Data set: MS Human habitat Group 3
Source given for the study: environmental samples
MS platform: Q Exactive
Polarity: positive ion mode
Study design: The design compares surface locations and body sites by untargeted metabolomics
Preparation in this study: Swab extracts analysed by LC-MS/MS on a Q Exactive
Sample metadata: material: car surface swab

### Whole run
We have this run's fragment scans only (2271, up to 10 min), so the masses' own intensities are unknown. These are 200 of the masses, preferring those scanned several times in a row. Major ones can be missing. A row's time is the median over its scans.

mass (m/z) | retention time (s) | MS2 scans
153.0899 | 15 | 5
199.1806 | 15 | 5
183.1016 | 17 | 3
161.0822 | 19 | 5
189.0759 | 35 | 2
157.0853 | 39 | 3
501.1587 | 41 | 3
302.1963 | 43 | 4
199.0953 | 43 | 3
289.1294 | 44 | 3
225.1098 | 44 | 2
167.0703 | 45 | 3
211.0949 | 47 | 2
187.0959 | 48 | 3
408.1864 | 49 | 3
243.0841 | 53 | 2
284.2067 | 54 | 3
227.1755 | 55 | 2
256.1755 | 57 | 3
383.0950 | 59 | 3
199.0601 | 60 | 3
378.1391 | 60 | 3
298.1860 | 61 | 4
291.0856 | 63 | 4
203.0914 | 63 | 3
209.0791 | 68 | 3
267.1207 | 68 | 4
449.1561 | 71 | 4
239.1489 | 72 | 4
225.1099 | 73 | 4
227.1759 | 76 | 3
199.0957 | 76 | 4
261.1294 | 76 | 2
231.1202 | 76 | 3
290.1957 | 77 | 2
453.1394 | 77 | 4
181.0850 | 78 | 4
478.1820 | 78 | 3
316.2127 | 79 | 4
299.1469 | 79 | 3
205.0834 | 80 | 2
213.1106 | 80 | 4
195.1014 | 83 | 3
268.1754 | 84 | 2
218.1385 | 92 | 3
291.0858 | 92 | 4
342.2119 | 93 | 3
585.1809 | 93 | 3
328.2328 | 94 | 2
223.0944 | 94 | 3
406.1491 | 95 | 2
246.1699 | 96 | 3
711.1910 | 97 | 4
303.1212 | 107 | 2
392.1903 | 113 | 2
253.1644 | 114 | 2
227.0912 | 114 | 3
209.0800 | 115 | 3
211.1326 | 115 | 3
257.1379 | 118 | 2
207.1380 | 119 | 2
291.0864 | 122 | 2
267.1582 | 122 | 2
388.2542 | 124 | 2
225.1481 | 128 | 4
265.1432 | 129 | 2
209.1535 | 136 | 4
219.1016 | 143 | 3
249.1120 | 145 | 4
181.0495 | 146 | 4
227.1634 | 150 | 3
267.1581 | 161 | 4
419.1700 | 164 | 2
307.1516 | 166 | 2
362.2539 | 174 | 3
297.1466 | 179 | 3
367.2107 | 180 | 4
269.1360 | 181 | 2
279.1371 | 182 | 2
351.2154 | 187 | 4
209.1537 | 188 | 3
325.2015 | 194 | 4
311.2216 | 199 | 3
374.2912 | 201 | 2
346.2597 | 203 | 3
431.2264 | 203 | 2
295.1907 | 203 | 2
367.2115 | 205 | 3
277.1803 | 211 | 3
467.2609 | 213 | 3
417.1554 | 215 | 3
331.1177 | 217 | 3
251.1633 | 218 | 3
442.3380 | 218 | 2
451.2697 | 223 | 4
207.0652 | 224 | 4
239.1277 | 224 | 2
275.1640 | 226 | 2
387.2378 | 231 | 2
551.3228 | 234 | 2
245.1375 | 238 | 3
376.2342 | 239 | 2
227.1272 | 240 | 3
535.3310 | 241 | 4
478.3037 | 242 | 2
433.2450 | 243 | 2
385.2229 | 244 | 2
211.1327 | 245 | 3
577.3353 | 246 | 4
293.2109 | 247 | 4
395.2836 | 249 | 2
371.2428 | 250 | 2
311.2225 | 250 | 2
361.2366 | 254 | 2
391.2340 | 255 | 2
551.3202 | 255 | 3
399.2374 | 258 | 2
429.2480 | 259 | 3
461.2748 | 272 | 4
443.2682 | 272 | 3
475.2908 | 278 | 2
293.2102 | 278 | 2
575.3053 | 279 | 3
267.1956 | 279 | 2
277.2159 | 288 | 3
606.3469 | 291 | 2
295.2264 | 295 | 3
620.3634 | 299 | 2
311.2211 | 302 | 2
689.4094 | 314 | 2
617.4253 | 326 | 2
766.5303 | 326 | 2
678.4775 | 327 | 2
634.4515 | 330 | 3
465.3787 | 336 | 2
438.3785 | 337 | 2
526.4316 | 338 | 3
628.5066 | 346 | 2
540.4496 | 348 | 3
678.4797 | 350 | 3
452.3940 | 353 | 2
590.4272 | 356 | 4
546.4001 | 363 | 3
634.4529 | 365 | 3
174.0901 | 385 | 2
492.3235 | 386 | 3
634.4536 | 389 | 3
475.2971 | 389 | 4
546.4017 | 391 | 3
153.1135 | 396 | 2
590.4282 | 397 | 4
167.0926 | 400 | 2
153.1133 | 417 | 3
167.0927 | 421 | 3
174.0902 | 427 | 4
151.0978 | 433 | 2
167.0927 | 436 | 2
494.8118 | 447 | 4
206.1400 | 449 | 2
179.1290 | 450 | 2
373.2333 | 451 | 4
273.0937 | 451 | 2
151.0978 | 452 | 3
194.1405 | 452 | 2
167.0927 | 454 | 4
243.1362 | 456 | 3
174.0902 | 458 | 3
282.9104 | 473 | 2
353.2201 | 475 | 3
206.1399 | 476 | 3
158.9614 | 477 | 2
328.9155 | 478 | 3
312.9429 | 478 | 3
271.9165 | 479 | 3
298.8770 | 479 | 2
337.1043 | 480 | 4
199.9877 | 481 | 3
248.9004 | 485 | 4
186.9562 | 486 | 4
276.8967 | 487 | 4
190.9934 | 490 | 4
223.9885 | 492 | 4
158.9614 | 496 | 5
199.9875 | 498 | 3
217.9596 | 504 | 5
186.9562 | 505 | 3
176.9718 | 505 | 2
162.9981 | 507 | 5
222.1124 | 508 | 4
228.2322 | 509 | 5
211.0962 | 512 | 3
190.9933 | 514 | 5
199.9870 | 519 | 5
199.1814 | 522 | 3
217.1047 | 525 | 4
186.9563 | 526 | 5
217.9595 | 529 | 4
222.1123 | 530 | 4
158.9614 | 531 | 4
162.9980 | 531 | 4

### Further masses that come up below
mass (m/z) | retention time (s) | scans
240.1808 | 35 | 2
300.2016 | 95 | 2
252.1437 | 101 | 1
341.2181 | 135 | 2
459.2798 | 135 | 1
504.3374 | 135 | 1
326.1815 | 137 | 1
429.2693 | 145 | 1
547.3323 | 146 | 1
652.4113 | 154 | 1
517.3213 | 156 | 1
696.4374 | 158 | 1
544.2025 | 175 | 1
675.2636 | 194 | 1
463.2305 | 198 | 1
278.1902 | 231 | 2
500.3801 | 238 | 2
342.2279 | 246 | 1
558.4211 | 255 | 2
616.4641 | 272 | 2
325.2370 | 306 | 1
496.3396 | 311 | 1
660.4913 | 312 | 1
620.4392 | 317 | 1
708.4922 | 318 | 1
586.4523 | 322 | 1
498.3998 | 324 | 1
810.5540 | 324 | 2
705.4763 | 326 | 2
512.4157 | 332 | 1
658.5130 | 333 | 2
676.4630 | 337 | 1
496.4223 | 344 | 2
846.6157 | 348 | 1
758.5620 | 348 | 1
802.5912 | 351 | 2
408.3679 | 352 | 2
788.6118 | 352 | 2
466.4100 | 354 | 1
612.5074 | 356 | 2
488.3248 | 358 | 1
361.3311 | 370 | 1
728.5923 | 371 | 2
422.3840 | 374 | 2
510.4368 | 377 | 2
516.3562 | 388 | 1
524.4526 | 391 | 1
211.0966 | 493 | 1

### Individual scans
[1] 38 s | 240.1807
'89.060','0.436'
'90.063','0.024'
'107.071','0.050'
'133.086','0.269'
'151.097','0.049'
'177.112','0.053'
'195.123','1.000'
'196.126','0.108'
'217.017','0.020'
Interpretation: [M+NH4]+ of C10H22O5, probably 3,6,9,12-Tetraoxatetradecan-1-ol, CCOCCOCCOCCOCCO. Class: Organooxygen compounds.
Candidates for C10H22O5 [M+NH4]+, with the chance of each: 3,6,9,12-Tetraoxatetradecan-1-ol, CCOCCOCCOCCOCCO: 0.73; other: 0.27
Peak formulas, by exact mass: 89.060 C4H9O2+; 107.071 C4H11O3+ (*OCCOCCO); 151.097 C6H15O4+ (*OCCOCCOCCO); 177.112 C8H17O4+; 195.123 C8H19O5+ (C2H7N lost)

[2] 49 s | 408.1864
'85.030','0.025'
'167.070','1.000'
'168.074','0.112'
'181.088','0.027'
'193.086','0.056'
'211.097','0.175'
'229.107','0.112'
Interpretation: [M+NH4]+ of C17H26O10; a weak lead is COc1cc(CC(O)CO)cc(OC)c1OC1OC(CO)C(O)C(O)C1O or something close to it.
Peak formulas, by exact mass: 167.070 C9H11O3+; 193.086 C11H13O3+; 211.097 C11H15O4+; 229.107 C11H17O5+

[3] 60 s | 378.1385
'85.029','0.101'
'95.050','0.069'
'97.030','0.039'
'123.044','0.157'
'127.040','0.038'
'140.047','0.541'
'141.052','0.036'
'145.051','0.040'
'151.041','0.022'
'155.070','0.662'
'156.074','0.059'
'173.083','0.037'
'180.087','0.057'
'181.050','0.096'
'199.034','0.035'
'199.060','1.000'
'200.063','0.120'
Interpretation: Glucosyringic acid, COc1cc(C(=O)O)cc(OC)c1OC1OC(CO)C(O)C(O)C1O or a close isomer (C15H20O10, [M+NH4]+). Class: Tannins.
Candidates for C15H20O10 [M+NH4]+, with the chance of each: Glucosyringic acid, COc1cc(C(=O)O)cc(OC)c1OC1OC(CO)C(O)C(O)C1O: 0.40; Benzoic acid + 1O, 2MeO, O-Hex, COc1cc(C(=O)OC2OC(CO)C(O)C(O)C2O)cc(OC)c1O: 0.12; other: 0.48
Peak formulas, by exact mass: 85.029 C4H5O2+; 95.050 C6H7O+; 123.044 C7H7O2+; 140.047 C7H8O3+•; 155.070 C8H11O3+; 180.087 C6H14NO5+; 181.050 C9H9O4+; 199.060 C9H11O5+

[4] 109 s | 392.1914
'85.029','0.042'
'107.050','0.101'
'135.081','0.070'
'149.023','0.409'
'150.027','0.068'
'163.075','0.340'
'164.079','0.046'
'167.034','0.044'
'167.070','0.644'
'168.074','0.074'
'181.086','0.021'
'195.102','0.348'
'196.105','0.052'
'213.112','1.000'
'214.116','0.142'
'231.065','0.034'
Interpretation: [M+NH4]+ of C17H26O9; a weak lead is Dihydrosyringin, COc1cc(CCCO)cc(OC)c1OC1OC(CO)C(O)C(O)C1O or something close to it. Class: Organooxygen compounds.
Peak formulas, by exact mass: 85.029 C4H5O2+; 107.050 C7H7O+; 149.023 C8H5O3+; 163.075 C10H11O2+; 167.034 C8H7O4+; 167.070 C9H11O3+; 195.102 C11H15O3+; 213.112 C11H17O4+

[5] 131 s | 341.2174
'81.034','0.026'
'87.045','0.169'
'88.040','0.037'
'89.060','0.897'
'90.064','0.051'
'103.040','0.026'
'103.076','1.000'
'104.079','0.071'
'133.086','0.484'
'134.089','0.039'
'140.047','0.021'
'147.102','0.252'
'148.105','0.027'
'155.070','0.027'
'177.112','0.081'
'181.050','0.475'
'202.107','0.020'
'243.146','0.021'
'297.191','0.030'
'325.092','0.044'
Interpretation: Tentatively COCCOCCOCCOCCOCCOCCOCCO (C15H32O8, [M+H]+). Class: Organooxygen compounds.
Candidates for C15H32O8 [M+H]+, with the chance of each: COCCOCCOCCOCCOCCOCCOCCO: 0.68; other: 0.32
Peak formulas, by exact mass: 87.045 C4H7O2+; 89.060 C4H9O2+; 103.076 C5H11O2+; 147.102 C7H15O3+; 177.112 C8H17O4+

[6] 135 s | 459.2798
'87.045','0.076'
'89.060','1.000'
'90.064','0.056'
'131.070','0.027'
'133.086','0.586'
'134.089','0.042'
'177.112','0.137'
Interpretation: [M+H]+ of C20H42O11. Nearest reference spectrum decaethylene glycol, OCCOCCOCCOCCOCCOCCOCCOCCOCCOCCO; the fit is partial, so an isomer is as likely. (Organic oxygen compounds > Organooxygen compounds).
Peak formulas, by exact mass: 87.045 C4H7O2+; 89.060 C4H9O2+; 131.070 C6H11O3+; 177.112 C8H17O4+

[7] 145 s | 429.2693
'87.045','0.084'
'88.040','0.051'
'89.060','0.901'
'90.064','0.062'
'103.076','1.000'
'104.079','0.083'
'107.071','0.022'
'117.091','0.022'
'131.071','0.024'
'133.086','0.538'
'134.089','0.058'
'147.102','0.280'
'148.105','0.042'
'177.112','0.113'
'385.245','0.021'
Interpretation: [M+H]+ of C19H40O10, probably nonaethylene glycol monomethyl ether, COCCOCCOCCOCCOCCOCCOCCOCCOCCO. Class: Organooxygen compounds.
Candidates for C19H40O10 [M+H]+, with the chance of each: nonaethylene glycol monomethyl ether, COCCOCCOCCOCCOCCOCCOCCOCCOCCO: 0.76; other: 0.24
Peak formulas, by exact mass: 87.045 C4H7O2+; 89.060 C4H9O2+; 103.076 C5H11O2+ (*CCOCCOC); 147.102 C7H15O3+ (*CCOCCOCCOC); 177.112 C8H17O4+

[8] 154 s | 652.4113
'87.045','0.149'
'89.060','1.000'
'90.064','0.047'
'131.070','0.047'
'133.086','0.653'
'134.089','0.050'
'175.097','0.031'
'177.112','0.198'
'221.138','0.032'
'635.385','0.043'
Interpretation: Level 3: C28H58O15 | [M+NH4]+ | HO-PEG14-OH or isomer | O(CCOCCOCCOCCO)CCOCCOCCOCCOCCOCCOCCOCCOCCOCCO.
Peak formulas, by exact mass: 87.045 C4H7O2+; 89.060 C4H9O2+; 131.070 C6H11O3+; 175.097 C8H15O4+; 177.112 C8H17O4+; 221.138 C10H21O5+; 635.385 C28H59O15+ (NH3 lost)

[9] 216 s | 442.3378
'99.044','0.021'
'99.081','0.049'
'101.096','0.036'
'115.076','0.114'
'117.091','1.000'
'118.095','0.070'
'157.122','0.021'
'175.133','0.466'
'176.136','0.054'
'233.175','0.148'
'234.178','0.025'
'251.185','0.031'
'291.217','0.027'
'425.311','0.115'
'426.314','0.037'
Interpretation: [M+NH4]+ of C21H44O8, probably PPG (7), CC(O)COC(C)COC(C)COC(C)COC(C)COC(C)COC(C)CO. Class: Organooxygen compounds.
Candidates for C21H44O8 [M+NH4]+, with the chance of each: PPG (7), CC(O)COC(C)COC(C)COC(C)COC(C)COC(C)COC(C)CO: 0.75; CC(O)COCC(C)OCC(C)OCC(C)OCC(C)OCC(C)OCC(C)O: 0.04; other: 0.21
Peak formulas, by exact mass: 99.081 C6H11O+; 115.076 C6H11O2+; 117.091 C6H13O2+; 175.133 C9H19O3+; 233.175 C12H25O4+; 425.311 C21H45O8+ (NH3 lost)

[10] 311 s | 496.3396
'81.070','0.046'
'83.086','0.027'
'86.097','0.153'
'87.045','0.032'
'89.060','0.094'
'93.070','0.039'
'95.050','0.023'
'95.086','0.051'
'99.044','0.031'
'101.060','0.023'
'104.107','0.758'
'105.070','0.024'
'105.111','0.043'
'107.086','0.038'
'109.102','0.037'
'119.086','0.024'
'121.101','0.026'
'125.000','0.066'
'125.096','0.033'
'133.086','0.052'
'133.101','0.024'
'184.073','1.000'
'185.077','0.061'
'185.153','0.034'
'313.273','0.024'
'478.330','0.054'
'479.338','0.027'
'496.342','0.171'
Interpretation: lysophosphatidylcholine; LPC 16:0; C24H50NO7P; [M+H]+.
Peak formulas, by exact mass: 81.070 C6H9+; 86.097 C5H12N+; 95.086 C7H11+; 104.107 C5H14NO+; 125.000 C2H6O4P+; 184.073 C5H15NO4P+; 478.330 C24H49NO6P+ (H2O lost); 496.342 C24H51NO7P+ precursor

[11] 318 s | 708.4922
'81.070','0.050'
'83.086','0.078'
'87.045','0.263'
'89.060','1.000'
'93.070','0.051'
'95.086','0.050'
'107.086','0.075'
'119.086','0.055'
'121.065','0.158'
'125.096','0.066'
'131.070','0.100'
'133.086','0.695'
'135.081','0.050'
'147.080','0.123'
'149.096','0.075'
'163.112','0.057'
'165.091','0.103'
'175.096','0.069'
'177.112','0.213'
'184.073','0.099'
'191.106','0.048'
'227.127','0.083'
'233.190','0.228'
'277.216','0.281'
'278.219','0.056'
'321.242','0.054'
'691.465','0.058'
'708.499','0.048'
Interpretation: Tentatively Octoxynol-11, CC(C)(C)CC(C)(C)c1ccc(OCCOCCOCCOCCOCCOCCOCCOCCOCCOCCOCCO)cc1 (C36H66O12, [M+NH4]+).
Candidates for C36H66O12 [M+NH4]+, with the chance of each: Octoxynol-11, CC(C)(C)CC(C)(C)c1ccc(OCCOCCOCCOCCOCCOCCOCCOCCOCCOCCOCCO)cc1: 0.56; CCCCCCCCc1ccc(OCCOCCOCCOCCOCCOCCOCCOCCOCCOCCOCCO)cc1: 0.08; other: 0.36
Peak formulas, by exact mass: 81.070 C6H9+; 83.086 C6H11+; 87.045 C4H7O2+; 89.060 C4H9O2+; 93.070 C7H9+; 95.086 C7H11+; 107.086 C8H11+; 119.086 C9H11+; 121.065 C8H9O+; 131.070 C6H11O3+; 147.080 C10H11O+; 149.096 C10H13O+; 163.112 C11H15O+; 165.091 C10H13O2+; 175.096 C8H15O4+; 177.112 C8H17O4+; 191.106 C12H15O2+; 227.127 C12H19O4+; 233.190 C16H25O+; 277.216 C18H29O2+; 321.242 C20H33O3+; 691.465 C36H67O12+ (NH3 lost); 708.499 C36H70NO12+ precursor

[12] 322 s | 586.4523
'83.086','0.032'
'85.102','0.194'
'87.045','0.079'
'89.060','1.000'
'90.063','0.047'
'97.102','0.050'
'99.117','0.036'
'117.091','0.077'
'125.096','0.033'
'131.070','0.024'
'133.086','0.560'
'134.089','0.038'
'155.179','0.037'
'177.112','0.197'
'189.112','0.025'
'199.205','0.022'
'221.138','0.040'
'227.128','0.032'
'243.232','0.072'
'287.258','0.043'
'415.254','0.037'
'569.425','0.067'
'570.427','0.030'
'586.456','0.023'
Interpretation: [M+NH4]+ of C29H60O10; a weak lead is CCCCCCCCCCCOCCOCCOCCOCCOCCOCCOCCOCCOCCO or something close to it. Class: Organooxygen compounds.
Peak formulas, by exact mass: 85.102 C6H13+; 87.045 C4H7O2+; 89.060 C4H9O2+; 97.102 C7H13+; 117.091 C6H13O2+; 177.112 C8H17O4+; 243.232 C15H31O2+; 287.258 C17H35O3+; 569.425 C29H61O10+ (NH3 lost); 586.456 C29H64NO10+ precursor

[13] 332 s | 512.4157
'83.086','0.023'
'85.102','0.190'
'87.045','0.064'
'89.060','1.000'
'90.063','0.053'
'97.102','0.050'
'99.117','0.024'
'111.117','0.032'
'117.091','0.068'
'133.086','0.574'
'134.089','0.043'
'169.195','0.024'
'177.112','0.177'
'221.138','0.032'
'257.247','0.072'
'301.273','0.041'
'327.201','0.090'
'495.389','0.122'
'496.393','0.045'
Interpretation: [M+NH4]+ of C26H54O8; a weak lead is Dodecylheptaglycol, CCCCCCCCCCCCOCCOCCOCCOCCOCCOCCOCCO or something close to it. Class: Organooxygen compounds.
Peak formulas, by exact mass: 85.102 C6H13+; 87.045 C4H7O2+; 89.060 C4H9O2+; 97.102 C7H13+; 117.091 C6H13O2+; 177.112 C8H17O4+; 257.247 C16H33O2+; 327.201 C14H31O8+; 495.389 C26H55O8+ (NH3 lost)

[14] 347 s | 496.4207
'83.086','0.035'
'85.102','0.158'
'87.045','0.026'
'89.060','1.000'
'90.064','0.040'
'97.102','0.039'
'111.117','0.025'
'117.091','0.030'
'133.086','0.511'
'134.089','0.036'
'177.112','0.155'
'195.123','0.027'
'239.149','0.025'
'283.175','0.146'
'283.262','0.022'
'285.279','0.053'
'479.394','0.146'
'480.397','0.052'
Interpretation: [M+NH4]+ of C26H54O7; a weak lead is 3,6,9,12,15,18-Hexaoxadotriacontan-1-ol, CCCCCCCCCCCCCCOCCOCCOCCOCCOCCOCCO or something close to it. Class: Organooxygen compounds.
Peak formulas, by exact mass: 85.102 C6H13+; 283.175 C12H27O7+; 479.394 C26H55O7+ (NH3 lost)

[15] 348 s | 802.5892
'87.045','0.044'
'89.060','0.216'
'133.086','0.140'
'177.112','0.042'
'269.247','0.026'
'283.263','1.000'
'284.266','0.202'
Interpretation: [M+NH4]+ of C40H80O14; probably CCCCCCCCCCCCCCCC(=O)OCCOCCOCCOCCOCCOCCOCCOCCOCCOCCOCCOCCO or a near isomer. Class: Fatty Acyls.
Peak formulas, by exact mass: 87.045 C4H7O2+; 89.060 C4H9O2+; 177.112 C8H17O4+; 283.263 C18H35O2+

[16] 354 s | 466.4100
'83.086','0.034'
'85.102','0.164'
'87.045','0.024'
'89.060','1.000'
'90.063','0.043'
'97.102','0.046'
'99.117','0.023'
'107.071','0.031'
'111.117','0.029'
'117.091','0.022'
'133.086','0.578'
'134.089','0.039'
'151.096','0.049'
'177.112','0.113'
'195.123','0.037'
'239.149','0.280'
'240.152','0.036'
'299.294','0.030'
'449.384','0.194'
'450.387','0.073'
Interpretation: [M+NH4]+ of C25H52O6; a weak lead is CCCCCCCCCCCCCCCOCCOCCOCCOCCOCCO or something close to it. Class: Organooxygen compounds.
Peak formulas, by exact mass: 85.102 C6H13+; 97.102 C7H13+; 151.096 C6H15O4+; 239.149 C10H23O6+; 449.384 C25H53O6+ (NH3 lost)

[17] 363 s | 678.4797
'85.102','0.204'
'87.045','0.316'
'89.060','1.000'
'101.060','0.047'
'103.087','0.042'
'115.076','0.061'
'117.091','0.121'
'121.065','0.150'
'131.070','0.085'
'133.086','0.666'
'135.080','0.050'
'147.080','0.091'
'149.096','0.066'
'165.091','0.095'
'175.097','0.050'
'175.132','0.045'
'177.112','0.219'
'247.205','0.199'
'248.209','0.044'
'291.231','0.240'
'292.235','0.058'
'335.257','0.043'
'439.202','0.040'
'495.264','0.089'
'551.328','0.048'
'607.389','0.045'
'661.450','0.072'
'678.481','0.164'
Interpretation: [M+NH4]+ of C35H64O11; a weak lead is CCCCCCCCCc1ccc(OCCOCCOCCOCCOCCOCCOCCOCCOCCOCCO)cc1 or something close to it.
Candidates for C35H64O11 [M+NH4]+, with the chance of each: CCCCCCCCCc1ccc(OCCOCCOCCOCCOCCOCCOCCOCCOCCOCCO)cc1: 0.17; CCCCCCC(C)(C)c1ccc(OCCOCCOCCOCCOCCOCCOCCOCCOCCOCCO)cc1: 0.14; CC(C)CC(C)CC(C)c1ccc(OCCOCCOCCOCCOCCOCCOCCOCCOCCOCCO)cc1: 0.06; other: 0.63
Peak formulas, by exact mass: 85.102 C6H13+; 87.045 C4H7O2+; 89.060 C4H9O2+; 101.060 C5H9O2+; 115.076 C6H11O2+; 117.091 C6H13O2+; 121.065 C8H9O+; 131.070 C6H11O3+; 147.080 C10H11O+; 149.096 C10H13O+; 165.091 C10H13O2+; 175.097 C8H15O4+; 175.132 C9H19O3+; 177.112 C8H17O4+; 247.205 C17H27O+; 291.231 C19H31O2+; 678.481 C35H68NO11+ precursor

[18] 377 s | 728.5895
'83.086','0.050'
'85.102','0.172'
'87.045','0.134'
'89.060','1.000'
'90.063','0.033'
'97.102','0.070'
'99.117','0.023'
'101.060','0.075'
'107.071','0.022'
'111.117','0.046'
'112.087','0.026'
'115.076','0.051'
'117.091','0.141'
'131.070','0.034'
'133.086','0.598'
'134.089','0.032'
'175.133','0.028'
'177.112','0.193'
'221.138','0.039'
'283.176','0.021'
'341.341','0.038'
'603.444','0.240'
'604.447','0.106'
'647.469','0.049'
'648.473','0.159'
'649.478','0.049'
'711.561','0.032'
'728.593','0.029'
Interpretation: [M+NH4]+ of C38H78O11; a weak lead is CCCCCCCCCCCCCCCCCCOCCOCCOCCOCCOCCOCCOCCOCCOCCOCCO or something close to it. Class: Organooxygen compounds.
Peak formulas, by exact mass: 83.086 C6H11+; 85.102 C6H13+; 87.045 C4H7O2+; 97.102 C7H13+; 101.060 C5H9O2+; 111.117 C8H15+; 115.076 C6H11O2+; 117.091 C6H13O2+; 728.593 C38H82NO11+ precursor

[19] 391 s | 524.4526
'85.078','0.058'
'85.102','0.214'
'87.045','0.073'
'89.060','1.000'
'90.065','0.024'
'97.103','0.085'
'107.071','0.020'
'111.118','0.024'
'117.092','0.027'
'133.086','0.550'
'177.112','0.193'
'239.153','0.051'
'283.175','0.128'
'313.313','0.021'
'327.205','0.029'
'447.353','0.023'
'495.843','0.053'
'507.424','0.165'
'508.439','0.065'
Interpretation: [M+NH4]+ of C28H58O7; a weak lead is CCCCCCCCCCCCCCCCOCCOCCOCCOCCOCCOCCO or something close to it. Class: Organooxygen compounds.
Peak formulas, by exact mass: 85.102 C6H13+; 283.175 C12H27O7+

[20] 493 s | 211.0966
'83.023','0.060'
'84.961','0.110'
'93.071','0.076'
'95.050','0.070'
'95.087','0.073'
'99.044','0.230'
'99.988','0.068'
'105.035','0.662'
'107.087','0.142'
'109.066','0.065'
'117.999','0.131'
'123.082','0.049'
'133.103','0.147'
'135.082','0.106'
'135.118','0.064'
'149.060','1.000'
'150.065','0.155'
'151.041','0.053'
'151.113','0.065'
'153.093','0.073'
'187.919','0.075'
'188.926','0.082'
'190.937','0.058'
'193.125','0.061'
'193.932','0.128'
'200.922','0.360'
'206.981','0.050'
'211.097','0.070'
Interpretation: [M+H]+ of C11H14O4, probably 2-(2-Hydroxyethoxy)ethyl benzoate, O=C(OCCOCCO)c1ccccc1. Much of the strong signal is not assigned to this ion.

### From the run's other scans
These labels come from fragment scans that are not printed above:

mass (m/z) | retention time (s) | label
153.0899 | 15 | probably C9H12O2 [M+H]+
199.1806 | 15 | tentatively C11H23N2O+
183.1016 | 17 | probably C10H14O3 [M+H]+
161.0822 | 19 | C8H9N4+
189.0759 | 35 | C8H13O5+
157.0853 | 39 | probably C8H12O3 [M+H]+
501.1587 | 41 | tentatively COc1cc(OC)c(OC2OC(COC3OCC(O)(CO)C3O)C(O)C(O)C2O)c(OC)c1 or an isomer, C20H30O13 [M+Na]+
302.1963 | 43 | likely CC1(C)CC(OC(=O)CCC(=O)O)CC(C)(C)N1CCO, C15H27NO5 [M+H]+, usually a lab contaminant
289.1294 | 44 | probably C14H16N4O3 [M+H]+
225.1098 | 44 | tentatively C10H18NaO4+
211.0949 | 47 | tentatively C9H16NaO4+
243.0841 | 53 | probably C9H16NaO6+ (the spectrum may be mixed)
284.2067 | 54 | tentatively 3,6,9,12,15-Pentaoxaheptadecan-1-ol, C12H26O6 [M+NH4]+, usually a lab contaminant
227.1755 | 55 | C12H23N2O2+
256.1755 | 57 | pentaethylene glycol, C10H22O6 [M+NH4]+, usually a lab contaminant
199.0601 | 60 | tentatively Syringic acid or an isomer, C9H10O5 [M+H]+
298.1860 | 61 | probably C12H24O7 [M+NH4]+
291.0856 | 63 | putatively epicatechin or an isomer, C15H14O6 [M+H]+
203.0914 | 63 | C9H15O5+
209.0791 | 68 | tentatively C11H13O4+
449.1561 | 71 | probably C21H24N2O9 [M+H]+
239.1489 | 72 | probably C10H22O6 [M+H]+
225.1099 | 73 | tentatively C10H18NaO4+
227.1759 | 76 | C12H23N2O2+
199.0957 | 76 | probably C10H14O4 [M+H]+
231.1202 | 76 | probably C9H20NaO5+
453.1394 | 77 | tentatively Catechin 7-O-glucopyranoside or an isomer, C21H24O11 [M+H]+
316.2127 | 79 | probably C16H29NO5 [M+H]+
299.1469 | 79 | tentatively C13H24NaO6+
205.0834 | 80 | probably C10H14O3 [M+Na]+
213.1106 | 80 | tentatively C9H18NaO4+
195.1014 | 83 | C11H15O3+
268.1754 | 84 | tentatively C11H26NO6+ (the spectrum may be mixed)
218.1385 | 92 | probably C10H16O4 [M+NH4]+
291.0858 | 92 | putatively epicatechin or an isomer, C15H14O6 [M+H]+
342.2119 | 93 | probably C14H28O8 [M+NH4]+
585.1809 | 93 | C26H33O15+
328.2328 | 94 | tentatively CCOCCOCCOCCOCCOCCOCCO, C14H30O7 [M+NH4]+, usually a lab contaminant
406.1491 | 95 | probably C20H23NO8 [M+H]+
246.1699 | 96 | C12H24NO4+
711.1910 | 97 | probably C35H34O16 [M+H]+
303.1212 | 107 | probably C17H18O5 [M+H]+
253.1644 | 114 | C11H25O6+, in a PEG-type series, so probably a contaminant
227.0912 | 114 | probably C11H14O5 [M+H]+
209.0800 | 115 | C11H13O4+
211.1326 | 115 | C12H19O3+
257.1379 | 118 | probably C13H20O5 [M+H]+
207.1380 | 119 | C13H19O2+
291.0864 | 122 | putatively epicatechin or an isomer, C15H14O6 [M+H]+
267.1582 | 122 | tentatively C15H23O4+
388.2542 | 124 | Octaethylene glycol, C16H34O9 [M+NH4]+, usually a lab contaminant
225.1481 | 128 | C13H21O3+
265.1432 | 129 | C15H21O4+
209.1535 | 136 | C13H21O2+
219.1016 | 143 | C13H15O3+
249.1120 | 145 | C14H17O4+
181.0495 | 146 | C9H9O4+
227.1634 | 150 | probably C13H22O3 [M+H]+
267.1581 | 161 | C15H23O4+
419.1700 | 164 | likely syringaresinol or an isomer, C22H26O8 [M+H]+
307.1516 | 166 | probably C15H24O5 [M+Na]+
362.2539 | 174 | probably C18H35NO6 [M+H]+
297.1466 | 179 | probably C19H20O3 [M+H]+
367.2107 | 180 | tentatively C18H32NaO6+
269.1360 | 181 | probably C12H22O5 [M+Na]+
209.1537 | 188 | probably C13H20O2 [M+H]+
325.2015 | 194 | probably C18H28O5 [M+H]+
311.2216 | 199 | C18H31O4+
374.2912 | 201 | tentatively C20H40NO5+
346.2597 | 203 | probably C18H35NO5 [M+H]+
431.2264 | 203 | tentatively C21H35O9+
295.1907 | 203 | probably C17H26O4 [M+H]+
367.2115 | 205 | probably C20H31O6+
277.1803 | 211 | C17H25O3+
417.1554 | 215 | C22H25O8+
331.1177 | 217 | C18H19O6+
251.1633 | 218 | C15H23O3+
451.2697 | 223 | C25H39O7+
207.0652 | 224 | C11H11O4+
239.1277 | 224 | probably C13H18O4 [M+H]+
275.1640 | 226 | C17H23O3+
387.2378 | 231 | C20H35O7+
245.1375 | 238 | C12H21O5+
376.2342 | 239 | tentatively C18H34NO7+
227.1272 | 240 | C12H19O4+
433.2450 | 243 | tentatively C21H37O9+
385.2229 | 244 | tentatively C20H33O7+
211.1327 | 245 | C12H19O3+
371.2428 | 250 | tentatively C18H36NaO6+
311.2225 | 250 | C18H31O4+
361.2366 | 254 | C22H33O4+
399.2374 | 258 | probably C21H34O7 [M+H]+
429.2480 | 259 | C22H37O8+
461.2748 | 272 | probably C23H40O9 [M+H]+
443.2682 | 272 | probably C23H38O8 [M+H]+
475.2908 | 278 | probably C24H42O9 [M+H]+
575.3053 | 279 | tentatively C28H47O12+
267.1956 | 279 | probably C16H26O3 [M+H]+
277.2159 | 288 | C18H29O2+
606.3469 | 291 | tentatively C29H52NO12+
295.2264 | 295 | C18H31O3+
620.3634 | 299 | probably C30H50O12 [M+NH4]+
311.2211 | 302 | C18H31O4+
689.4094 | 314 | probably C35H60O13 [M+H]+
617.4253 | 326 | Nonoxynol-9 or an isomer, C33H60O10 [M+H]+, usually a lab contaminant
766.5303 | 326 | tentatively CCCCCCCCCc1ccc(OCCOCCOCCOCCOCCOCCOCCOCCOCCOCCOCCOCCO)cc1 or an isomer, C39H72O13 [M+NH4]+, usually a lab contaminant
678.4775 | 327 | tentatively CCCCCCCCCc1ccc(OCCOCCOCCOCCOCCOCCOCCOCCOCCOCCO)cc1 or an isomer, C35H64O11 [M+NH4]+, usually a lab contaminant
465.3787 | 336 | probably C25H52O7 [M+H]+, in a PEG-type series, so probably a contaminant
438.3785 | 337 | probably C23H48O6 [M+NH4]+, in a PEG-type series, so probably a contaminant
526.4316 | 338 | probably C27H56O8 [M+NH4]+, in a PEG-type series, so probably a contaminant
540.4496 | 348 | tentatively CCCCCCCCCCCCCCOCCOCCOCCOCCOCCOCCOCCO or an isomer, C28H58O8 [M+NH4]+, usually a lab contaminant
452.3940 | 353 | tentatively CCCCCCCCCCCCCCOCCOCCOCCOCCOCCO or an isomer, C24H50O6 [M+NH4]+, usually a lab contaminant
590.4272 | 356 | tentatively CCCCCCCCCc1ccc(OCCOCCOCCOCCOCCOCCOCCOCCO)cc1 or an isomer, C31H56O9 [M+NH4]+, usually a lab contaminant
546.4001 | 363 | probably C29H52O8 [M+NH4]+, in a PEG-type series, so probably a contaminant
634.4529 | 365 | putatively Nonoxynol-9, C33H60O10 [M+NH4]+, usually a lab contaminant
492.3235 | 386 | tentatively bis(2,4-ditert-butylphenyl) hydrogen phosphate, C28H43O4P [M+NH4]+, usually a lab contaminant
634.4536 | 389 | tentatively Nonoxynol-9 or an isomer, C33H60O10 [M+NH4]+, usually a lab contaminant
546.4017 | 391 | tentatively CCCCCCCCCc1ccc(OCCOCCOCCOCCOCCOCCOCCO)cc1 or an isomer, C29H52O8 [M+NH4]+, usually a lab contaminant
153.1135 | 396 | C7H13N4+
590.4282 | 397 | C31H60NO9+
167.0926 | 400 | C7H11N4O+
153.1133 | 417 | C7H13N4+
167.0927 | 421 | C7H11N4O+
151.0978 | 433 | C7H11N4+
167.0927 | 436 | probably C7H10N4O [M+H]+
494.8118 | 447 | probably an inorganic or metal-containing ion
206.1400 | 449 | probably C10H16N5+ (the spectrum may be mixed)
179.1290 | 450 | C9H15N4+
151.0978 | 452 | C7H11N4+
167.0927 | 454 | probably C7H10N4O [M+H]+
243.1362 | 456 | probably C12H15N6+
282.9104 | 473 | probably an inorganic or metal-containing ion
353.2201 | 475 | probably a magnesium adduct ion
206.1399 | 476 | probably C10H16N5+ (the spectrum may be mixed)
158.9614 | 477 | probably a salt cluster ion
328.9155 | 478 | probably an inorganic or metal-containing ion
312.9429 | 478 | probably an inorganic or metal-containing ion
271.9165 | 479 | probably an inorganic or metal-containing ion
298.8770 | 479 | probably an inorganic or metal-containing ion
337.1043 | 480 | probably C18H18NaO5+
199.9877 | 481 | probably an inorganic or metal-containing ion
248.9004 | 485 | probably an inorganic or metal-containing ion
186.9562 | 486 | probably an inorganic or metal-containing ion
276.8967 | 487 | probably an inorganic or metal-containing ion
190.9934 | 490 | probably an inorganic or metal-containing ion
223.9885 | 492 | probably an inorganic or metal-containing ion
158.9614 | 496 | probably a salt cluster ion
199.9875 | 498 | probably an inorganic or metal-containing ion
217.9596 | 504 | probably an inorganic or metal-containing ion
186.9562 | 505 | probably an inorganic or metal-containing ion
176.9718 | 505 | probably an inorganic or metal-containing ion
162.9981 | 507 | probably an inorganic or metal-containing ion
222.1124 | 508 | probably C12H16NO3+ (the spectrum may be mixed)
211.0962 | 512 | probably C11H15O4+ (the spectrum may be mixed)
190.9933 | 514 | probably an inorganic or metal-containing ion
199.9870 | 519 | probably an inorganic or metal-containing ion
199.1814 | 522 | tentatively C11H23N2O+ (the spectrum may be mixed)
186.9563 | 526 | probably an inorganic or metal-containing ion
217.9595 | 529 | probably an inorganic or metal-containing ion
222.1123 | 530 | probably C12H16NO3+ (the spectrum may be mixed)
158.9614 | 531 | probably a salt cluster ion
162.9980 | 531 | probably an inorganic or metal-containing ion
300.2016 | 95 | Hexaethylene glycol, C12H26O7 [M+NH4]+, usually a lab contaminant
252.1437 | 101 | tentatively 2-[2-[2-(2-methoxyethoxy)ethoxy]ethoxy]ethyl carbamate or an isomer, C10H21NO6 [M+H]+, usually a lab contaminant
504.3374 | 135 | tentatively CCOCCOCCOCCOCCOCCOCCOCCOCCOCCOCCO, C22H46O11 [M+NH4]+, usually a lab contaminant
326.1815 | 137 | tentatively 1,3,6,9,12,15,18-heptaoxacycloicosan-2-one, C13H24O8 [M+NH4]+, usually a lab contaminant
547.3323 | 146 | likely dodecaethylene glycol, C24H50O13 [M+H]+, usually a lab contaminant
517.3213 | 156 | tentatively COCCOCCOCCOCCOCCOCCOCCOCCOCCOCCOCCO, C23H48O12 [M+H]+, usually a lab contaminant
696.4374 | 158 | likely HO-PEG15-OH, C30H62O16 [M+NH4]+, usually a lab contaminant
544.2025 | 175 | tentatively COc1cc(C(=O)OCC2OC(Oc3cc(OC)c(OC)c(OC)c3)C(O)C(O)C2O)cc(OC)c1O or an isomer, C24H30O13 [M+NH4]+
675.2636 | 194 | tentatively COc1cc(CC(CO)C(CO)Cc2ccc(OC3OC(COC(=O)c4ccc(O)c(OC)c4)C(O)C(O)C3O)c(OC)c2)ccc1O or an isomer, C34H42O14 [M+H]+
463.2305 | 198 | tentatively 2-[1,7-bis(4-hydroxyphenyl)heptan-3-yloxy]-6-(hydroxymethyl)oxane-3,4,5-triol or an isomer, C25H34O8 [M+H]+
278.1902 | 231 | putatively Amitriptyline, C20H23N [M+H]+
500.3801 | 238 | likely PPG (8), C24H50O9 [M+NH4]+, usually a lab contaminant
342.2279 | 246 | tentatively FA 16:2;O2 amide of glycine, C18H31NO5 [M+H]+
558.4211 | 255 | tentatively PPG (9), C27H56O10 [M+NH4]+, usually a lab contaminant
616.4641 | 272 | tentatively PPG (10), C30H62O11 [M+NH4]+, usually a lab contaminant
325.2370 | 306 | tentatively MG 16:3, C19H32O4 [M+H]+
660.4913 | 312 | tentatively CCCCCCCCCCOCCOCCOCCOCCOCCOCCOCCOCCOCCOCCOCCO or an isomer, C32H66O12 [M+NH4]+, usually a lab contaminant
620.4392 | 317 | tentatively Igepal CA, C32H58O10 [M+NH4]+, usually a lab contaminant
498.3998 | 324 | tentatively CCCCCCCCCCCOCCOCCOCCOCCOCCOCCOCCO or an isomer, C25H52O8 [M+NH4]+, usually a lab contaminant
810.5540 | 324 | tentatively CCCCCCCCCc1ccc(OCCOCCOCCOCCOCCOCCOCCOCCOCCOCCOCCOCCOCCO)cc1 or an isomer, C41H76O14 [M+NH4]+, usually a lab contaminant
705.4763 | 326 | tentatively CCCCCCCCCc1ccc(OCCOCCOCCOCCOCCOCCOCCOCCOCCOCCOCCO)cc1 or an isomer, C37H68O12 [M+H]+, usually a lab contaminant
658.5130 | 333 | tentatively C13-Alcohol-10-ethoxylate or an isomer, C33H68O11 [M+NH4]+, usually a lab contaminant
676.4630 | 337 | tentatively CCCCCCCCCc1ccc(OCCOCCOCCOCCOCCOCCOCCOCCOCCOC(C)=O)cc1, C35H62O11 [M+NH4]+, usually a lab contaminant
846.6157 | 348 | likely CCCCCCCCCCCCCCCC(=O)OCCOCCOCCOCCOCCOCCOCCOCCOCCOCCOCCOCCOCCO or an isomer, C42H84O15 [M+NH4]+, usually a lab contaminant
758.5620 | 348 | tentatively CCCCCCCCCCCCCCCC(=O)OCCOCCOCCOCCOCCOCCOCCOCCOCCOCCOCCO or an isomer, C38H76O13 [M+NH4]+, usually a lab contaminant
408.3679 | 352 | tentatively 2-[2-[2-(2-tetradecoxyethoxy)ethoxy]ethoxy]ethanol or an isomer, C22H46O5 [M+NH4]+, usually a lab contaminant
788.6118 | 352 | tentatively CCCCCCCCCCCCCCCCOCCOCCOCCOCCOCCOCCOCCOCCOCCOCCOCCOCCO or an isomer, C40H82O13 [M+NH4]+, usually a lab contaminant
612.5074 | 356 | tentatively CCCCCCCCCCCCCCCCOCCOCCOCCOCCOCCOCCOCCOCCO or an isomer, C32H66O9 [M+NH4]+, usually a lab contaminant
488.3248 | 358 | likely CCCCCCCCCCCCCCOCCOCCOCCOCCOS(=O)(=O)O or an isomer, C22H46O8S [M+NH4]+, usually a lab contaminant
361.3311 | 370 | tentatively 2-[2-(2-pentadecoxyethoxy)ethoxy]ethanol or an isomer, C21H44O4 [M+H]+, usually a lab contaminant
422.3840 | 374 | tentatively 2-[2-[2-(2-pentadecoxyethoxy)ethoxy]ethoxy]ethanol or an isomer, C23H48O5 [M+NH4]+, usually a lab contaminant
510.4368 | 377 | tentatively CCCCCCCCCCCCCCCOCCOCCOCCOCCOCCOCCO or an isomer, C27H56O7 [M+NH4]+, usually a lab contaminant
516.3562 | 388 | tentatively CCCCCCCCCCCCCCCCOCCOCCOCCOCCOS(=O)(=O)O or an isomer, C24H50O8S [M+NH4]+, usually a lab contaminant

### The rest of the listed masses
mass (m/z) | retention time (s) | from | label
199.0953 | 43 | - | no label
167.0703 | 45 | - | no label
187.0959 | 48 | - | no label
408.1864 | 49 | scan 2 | tentatively COc1cc(CC(O)CO)cc(OC)c1OC1OC(CO)C(O)C(O)C1O or an isomer, C17H26O10 [M+NH4]+
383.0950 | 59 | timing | probably [M+Na]+ of the molecule that gives 378.1391 (Glucosyringic acid or an isomer)
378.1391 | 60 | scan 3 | Glucosyringic acid or an isomer, C15H20O10 [M+NH4]+
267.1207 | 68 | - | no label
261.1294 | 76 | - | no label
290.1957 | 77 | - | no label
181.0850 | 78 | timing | probably [M+H-H2O]+ of the molecule that gives 199.0957 (C10H14O4)
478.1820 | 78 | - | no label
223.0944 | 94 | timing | probably [M+Na]+ of the molecule that gives 218.1385 (C10H16O4)
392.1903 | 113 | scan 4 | tentatively Dihydrosyringin or an isomer, C17H26O9 [M+NH4]+
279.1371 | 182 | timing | probably [M+H-H2O]+ of the molecule that gives 297.1466 (C19H20O3)
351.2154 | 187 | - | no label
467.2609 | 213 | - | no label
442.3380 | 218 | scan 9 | likely PPG (7), C21H44O8 [M+NH4]+, usually a lab contaminant
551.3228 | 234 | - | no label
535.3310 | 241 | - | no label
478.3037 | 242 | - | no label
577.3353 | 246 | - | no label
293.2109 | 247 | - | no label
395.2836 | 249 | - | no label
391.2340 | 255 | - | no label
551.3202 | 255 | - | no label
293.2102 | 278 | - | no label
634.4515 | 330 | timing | probably [M+NH4]+ of the molecule that gives 617.4253 (Nonoxynol-9 or an isomer), usually a lab contaminant
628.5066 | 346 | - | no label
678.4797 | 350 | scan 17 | tentatively CCCCCCCCCc1ccc(OCCOCCOCCOCCOCCOCCOCCOCCOCCOCCO)cc1 or an isomer, C35H64O11 [M+NH4]+, usually a lab contaminant
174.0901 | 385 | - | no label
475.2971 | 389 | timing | probably [M+H]+ of the molecule that gives 492.3235 (C28H43O4P), usually a lab contaminant
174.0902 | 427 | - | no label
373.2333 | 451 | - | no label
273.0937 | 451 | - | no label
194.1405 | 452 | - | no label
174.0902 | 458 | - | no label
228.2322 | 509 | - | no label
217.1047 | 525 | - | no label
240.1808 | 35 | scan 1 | likely 3,6,9,12-Tetraoxatetradecan-1-ol, C10H22O5 [M+NH4]+, usually a lab contaminant
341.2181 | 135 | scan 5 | tentatively COCCOCCOCCOCCOCCOCCOCCO, C15H32O8 [M+H]+, usually a lab contaminant
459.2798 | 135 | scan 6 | tentatively decaethylene glycol or an isomer, C20H42O11 [M+H]+, usually a lab contaminant
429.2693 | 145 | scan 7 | likely nonaethylene glycol monomethyl ether, C19H40O10 [M+H]+, usually a lab contaminant
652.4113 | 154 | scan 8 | tentatively HO-PEG14-OH or an isomer, C28H58O15 [M+NH4]+, usually a lab contaminant
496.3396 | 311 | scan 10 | LPC 16:0, C24H50NO7P [M+H]+
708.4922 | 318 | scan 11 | tentatively Octoxynol-11, C36H66O12 [M+NH4]+, usually a lab contaminant
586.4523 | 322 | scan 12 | tentatively CCCCCCCCCCCOCCOCCOCCOCCOCCOCCOCCOCCOCCO or an isomer, C29H60O10 [M+NH4]+, usually a lab contaminant
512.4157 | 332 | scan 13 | tentatively Dodecylheptaglycol or an isomer, C26H54O8 [M+NH4]+, usually a lab contaminant
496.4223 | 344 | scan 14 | tentatively 3,6,9,12,15,18-Hexaoxadotriacontan-1-ol or an isomer, C26H54O7 [M+NH4]+, usually a lab contaminant
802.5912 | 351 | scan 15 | likely CCCCCCCCCCCCCCCC(=O)OCCOCCOCCOCCOCCOCCOCCOCCOCCOCCOCCOCCO or an isomer, C40H80O14 [M+NH4]+, usually a lab contaminant
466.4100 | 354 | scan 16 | tentatively CCCCCCCCCCCCCCCOCCOCCOCCOCCOCCO or an isomer, C25H52O6 [M+NH4]+, usually a lab contaminant
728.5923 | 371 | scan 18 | tentatively CCCCCCCCCCCCCCCCCCOCCOCCOCCOCCOCCOCCOCCOCCOCCOCCO or an isomer, C38H78O11 [M+NH4]+, usually a lab contaminant
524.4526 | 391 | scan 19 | tentatively CCCCCCCCCCCCCCCCOCCOCCOCCOCCOCCOCCO or an isomer, C28H58O7 [M+NH4]+, usually a lab contaminant
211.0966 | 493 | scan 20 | likely 2-(2-Hydroxyethoxy)ethyl benzoate, C11H14O4 [M+H]+ (the spectrum may be mixed), usually a lab contaminant

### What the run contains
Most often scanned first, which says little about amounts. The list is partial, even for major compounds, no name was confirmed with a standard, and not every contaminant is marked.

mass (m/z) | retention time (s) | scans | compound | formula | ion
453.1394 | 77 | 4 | tentatively Catechin 7-O-glucopyranoside or an isomer | C21H24O11 | [M+H]+
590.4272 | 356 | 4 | tentatively CCCCCCCCCc1ccc(OCCOCCOCCOCCOCCOCCOCCOCCO)cc1 or an isomer, usually a lab contaminant | C31H56O9 | [M+NH4]+
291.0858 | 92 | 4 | putatively epicatechin or an isomer | C15H14O6 | [M+H]+
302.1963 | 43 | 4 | likely CC1(C)CC(OC(=O)CCC(=O)O)CC(C)(C)N1CCO, usually a lab contaminant | C15H27NO5 | [M+H]+
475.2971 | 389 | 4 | tentatively bis(2,4-ditert-butylphenyl) hydrogen phosphate, usually a lab contaminant | C28H43O4P | probably [M+H]+
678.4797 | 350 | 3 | tentatively CCCCCCCCCc1ccc(OCCOCCOCCOCCOCCOCCOCCOCCOCCOCCO)cc1 or an isomer, usually a lab contaminant | C35H64O11 | [M+NH4]+
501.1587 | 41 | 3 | tentatively COc1cc(OC)c(OC2OC(COC3OCC(O)(CO)C3O)C(O)C(O)C2O)c(OC)c1 or an isomer | C20H30O13 | [M+Na]+
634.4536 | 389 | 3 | tentatively Nonoxynol-9 or an isomer, usually a lab contaminant | C33H60O10 | [M+NH4]+
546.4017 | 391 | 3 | tentatively CCCCCCCCCc1ccc(OCCOCCOCCOCCOCCOCCOCCO)cc1 or an isomer, usually a lab contaminant | C29H52O8 | [M+NH4]+
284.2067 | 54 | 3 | tentatively 3,6,9,12,15-Pentaoxaheptadecan-1-ol, usually a lab contaminant | C12H26O6 | [M+NH4]+
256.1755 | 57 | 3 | pentaethylene glycol, usually a lab contaminant | C10H22O6 | [M+NH4]+
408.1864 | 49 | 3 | tentatively COc1cc(CC(O)CO)cc(OC)c1OC1OC(CO)C(O)C(O)C1O or an isomer | C17H26O10 | [M+NH4]+
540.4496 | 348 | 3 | tentatively CCCCCCCCCCCCCCOCCOCCOCCOCCOCCOCCOCCO or an isomer, usually a lab contaminant | C28H58O8 | [M+NH4]+
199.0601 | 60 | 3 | tentatively Syringic acid or an isomer | C9H10O5 | [M+H]+
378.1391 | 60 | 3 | Glucosyringic acid or an isomer | C15H20O10 | [M+NH4]+
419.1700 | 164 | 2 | likely syringaresinol or an isomer | C22H26O8 | [M+H]+
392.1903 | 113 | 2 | tentatively Dihydrosyringin or an isomer | C17H26O9 | [M+NH4]+
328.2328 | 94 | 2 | tentatively CCOCCOCCOCCOCCOCCOCCO, usually a lab contaminant | C14H30O7 | [M+NH4]+
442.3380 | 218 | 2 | likely PPG (7), usually a lab contaminant | C21H44O8 | [M+NH4]+
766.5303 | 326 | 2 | tentatively CCCCCCCCCc1ccc(OCCOCCOCCOCCOCCOCCOCCOCCOCCOCCOCCOCCO)cc1 or an isomer, usually a lab contaminant | C39H72O13 | [M+NH4]+
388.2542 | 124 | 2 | Octaethylene glycol, usually a lab contaminant | C16H34O9 | [M+NH4]+
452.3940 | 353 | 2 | tentatively CCCCCCCCCCCCCCOCCOCCOCCOCCOCCO or an isomer, usually a lab contaminant | C24H50O6 | [M+NH4]+
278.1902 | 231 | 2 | putatively Amitriptyline | C20H23N | [M+H]+
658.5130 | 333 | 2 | tentatively C13-Alcohol-10-ethoxylate or an isomer, usually a lab contaminant | C33H68O11 | [M+NH4]+
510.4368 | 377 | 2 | tentatively CCCCCCCCCCCCCCCOCCOCCOCCOCCOCCOCCO or an isomer, usually a lab contaminant | C27H56O7 | [M+NH4]+
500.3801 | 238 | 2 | likely PPG (8), usually a lab contaminant | C24H50O9 | [M+NH4]+
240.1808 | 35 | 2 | likely 3,6,9,12-Tetraoxatetradecan-1-ol, usually a lab contaminant | C10H22O5 | [M+NH4]+
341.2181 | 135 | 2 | tentatively COCCOCCOCCOCCOCCOCCOCCO, usually a lab contaminant | C15H32O8 | [M+H]+
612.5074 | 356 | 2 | tentatively CCCCCCCCCCCCCCCCOCCOCCOCCOCCOCCOCCOCCOCCO or an isomer, usually a lab contaminant | C32H66O9 | [M+NH4]+
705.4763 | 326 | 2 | tentatively CCCCCCCCCc1ccc(OCCOCCOCCOCCOCCOCCOCCOCCOCCOCCOCCO)cc1 or an isomer, usually a lab contaminant | C37H68O12 | [M+H]+
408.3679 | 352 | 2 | tentatively 2-[2-[2-(2-tetradecoxyethoxy)ethoxy]ethoxy]ethanol or an isomer, usually a lab contaminant | C22H46O5 | [M+NH4]+
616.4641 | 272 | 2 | tentatively PPG (10), usually a lab contaminant | C30H62O11 | [M+NH4]+
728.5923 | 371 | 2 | tentatively CCCCCCCCCCCCCCCCCCOCCOCCOCCOCCOCCOCCOCCOCCOCCOCCO or an isomer, usually a lab contaminant | C38H78O11 | [M+NH4]+
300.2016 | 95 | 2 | Hexaethylene glycol, usually a lab contaminant | C12H26O7 | [M+NH4]+
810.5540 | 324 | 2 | tentatively CCCCCCCCCc1ccc(OCCOCCOCCOCCOCCOCCOCCOCCOCCOCCOCCOCCOCCO)cc1 or an isomer, usually a lab contaminant | C41H76O14 | [M+NH4]+
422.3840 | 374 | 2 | tentatively 2-[2-[2-(2-pentadecoxyethoxy)ethoxy]ethoxy]ethanol or an isomer, usually a lab contaminant | C23H48O5 | [M+NH4]+
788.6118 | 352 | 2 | tentatively CCCCCCCCCCCCCCCCOCCOCCOCCOCCOCCOCCOCCOCCOCCOCCOCCOCCO or an isomer, usually a lab contaminant | C40H82O13 | [M+NH4]+
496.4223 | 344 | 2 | tentatively 3,6,9,12,15,18-Hexaoxadotriacontan-1-ol or an isomer, usually a lab contaminant | C26H54O7 | [M+NH4]+
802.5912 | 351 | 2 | likely CCCCCCCCCCCCCCCC(=O)OCCOCCOCCOCCOCCOCCOCCOCCOCCOCCOCCOCCO or an isomer, usually a lab contaminant | C40H80O14 | [M+NH4]+
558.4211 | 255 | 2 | tentatively PPG (9), usually a lab contaminant | C27H56O10 | [M+NH4]+
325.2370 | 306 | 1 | tentatively MG 16:3 | C19H32O4 | [M+H]+
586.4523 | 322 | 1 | tentatively CCCCCCCCCCCOCCOCCOCCOCCOCCOCCOCCOCCOCCO or an isomer, usually a lab contaminant | C29H60O10 | [M+NH4]+
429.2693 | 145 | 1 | likely nonaethylene glycol monomethyl ether, usually a lab contaminant | C19H40O10 | [M+H]+
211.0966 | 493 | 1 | likely 2-(2-Hydroxyethoxy)ethyl benzoate (the spectrum may be mixed), usually a lab contaminant | C11H14O4 | [M+H]+
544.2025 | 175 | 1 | tentatively COc1cc(C(=O)OCC2OC(Oc3cc(OC)c(OC)c(OC)c3)C(O)C(O)C2O)cc(OC)c1O or an isomer | C24H30O13 | [M+NH4]+
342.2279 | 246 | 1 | tentatively FA 16:2;O2 amide of glycine | C18H31NO5 | [M+H]+
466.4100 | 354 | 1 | tentatively CCCCCCCCCCCCCCCOCCOCCOCCOCCOCCO or an isomer, usually a lab contaminant | C25H52O6 | [M+NH4]+
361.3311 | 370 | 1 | tentatively 2-[2-(2-pentadecoxyethoxy)ethoxy]ethanol or an isomer, usually a lab contaminant | C21H44O4 | [M+H]+
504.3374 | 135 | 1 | tentatively CCOCCOCCOCCOCCOCCOCCOCCOCCOCCOCCO, usually a lab contaminant | C22H46O11 | [M+NH4]+
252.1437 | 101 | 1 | tentatively 2-[2-[2-(2-methoxyethoxy)ethoxy]ethoxy]ethyl carbamate or an isomer, usually a lab contaminant | C10H21NO6 | [M+H]+
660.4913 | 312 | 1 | tentatively CCCCCCCCCCOCCOCCOCCOCCOCCOCCOCCOCCOCCOCCOCCO or an isomer, usually a lab contaminant | C32H66O12 | [M+NH4]+
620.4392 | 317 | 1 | tentatively Igepal CA, usually a lab contaminant | C32H58O10 | [M+NH4]+
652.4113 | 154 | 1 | tentatively HO-PEG14-OH or an isomer, usually a lab contaminant | C28H58O15 | [M+NH4]+
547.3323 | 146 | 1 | likely dodecaethylene glycol, usually a lab contaminant | C24H50O13 | [M+H]+
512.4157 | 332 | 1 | tentatively Dodecylheptaglycol or an isomer, usually a lab contaminant | C26H54O8 | [M+NH4]+
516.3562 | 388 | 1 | tentatively CCCCCCCCCCCCCCCCOCCOCCOCCOCCOS(=O)(=O)O or an isomer, usually a lab contaminant | C24H50O8S | [M+NH4]+
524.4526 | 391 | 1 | tentatively CCCCCCCCCCCCCCCCOCCOCCOCCOCCOCCOCCO or an isomer, usually a lab contaminant | C28H58O7 | [M+NH4]+
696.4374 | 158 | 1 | likely HO-PEG15-OH, usually a lab contaminant | C30H62O16 | [M+NH4]+
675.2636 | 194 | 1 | tentatively COc1cc(CC(CO)C(CO)Cc2ccc(OC3OC(COC(=O)c4ccc(O)c(OC)c4)C(O)C(O)C3O)c(OC)c2)ccc1O or an isomer | C34H42O14 | [M+H]+
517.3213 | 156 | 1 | tentatively COCCOCCOCCOCCOCCOCCOCCOCCOCCOCCOCCO, usually a lab contaminant | C23H48O12 | [M+H]+
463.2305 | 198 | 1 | tentatively 2-[1,7-bis(4-hydroxyphenyl)heptan-3-yloxy]-6-(hydroxymethyl)oxane-3,4,5-triol or an isomer | C25H34O8 | [M+H]+
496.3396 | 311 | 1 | LPC 16:0 | C24H50NO7P | [M+H]+
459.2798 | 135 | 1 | tentatively decaethylene glycol or an isomer, usually a lab contaminant | C20H42O11 | [M+H]+
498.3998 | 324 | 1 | tentatively CCCCCCCCCCCOCCOCCOCCOCCOCCOCCOCCO or an isomer, usually a lab contaminant | C25H52O8 | [M+NH4]+
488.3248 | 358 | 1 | likely CCCCCCCCCCCCCCOCCOCCOCCOCCOS(=O)(=O)O or an isomer, usually a lab contaminant | C22H46O8S | [M+NH4]+
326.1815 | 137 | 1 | tentatively 1,3,6,9,12,15,18-heptaoxacycloicosan-2-one, usually a lab contaminant | C13H24O8 | [M+NH4]+
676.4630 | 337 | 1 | tentatively CCCCCCCCCc1ccc(OCCOCCOCCOCCOCCOCCOCCOCCOCCOC(C)=O)cc1, usually a lab contaminant | C35H62O11 | [M+NH4]+
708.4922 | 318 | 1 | tentatively Octoxynol-11, usually a lab contaminant | C36H66O12 | [M+NH4]+
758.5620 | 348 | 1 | tentatively CCCCCCCCCCCCCCCC(=O)OCCOCCOCCOCCOCCOCCOCCOCCOCCOCCOCCO or an isomer, usually a lab contaminant | C38H76O13 | [M+NH4]+
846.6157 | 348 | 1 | likely CCCCCCCCCCCCCCCC(=O)OCCOCCOCCOCCOCCOCCOCCOCCOCCOCCOCCOCCOCCO or an isomer, usually a lab contaminant | C42H84O15 | [M+NH4]+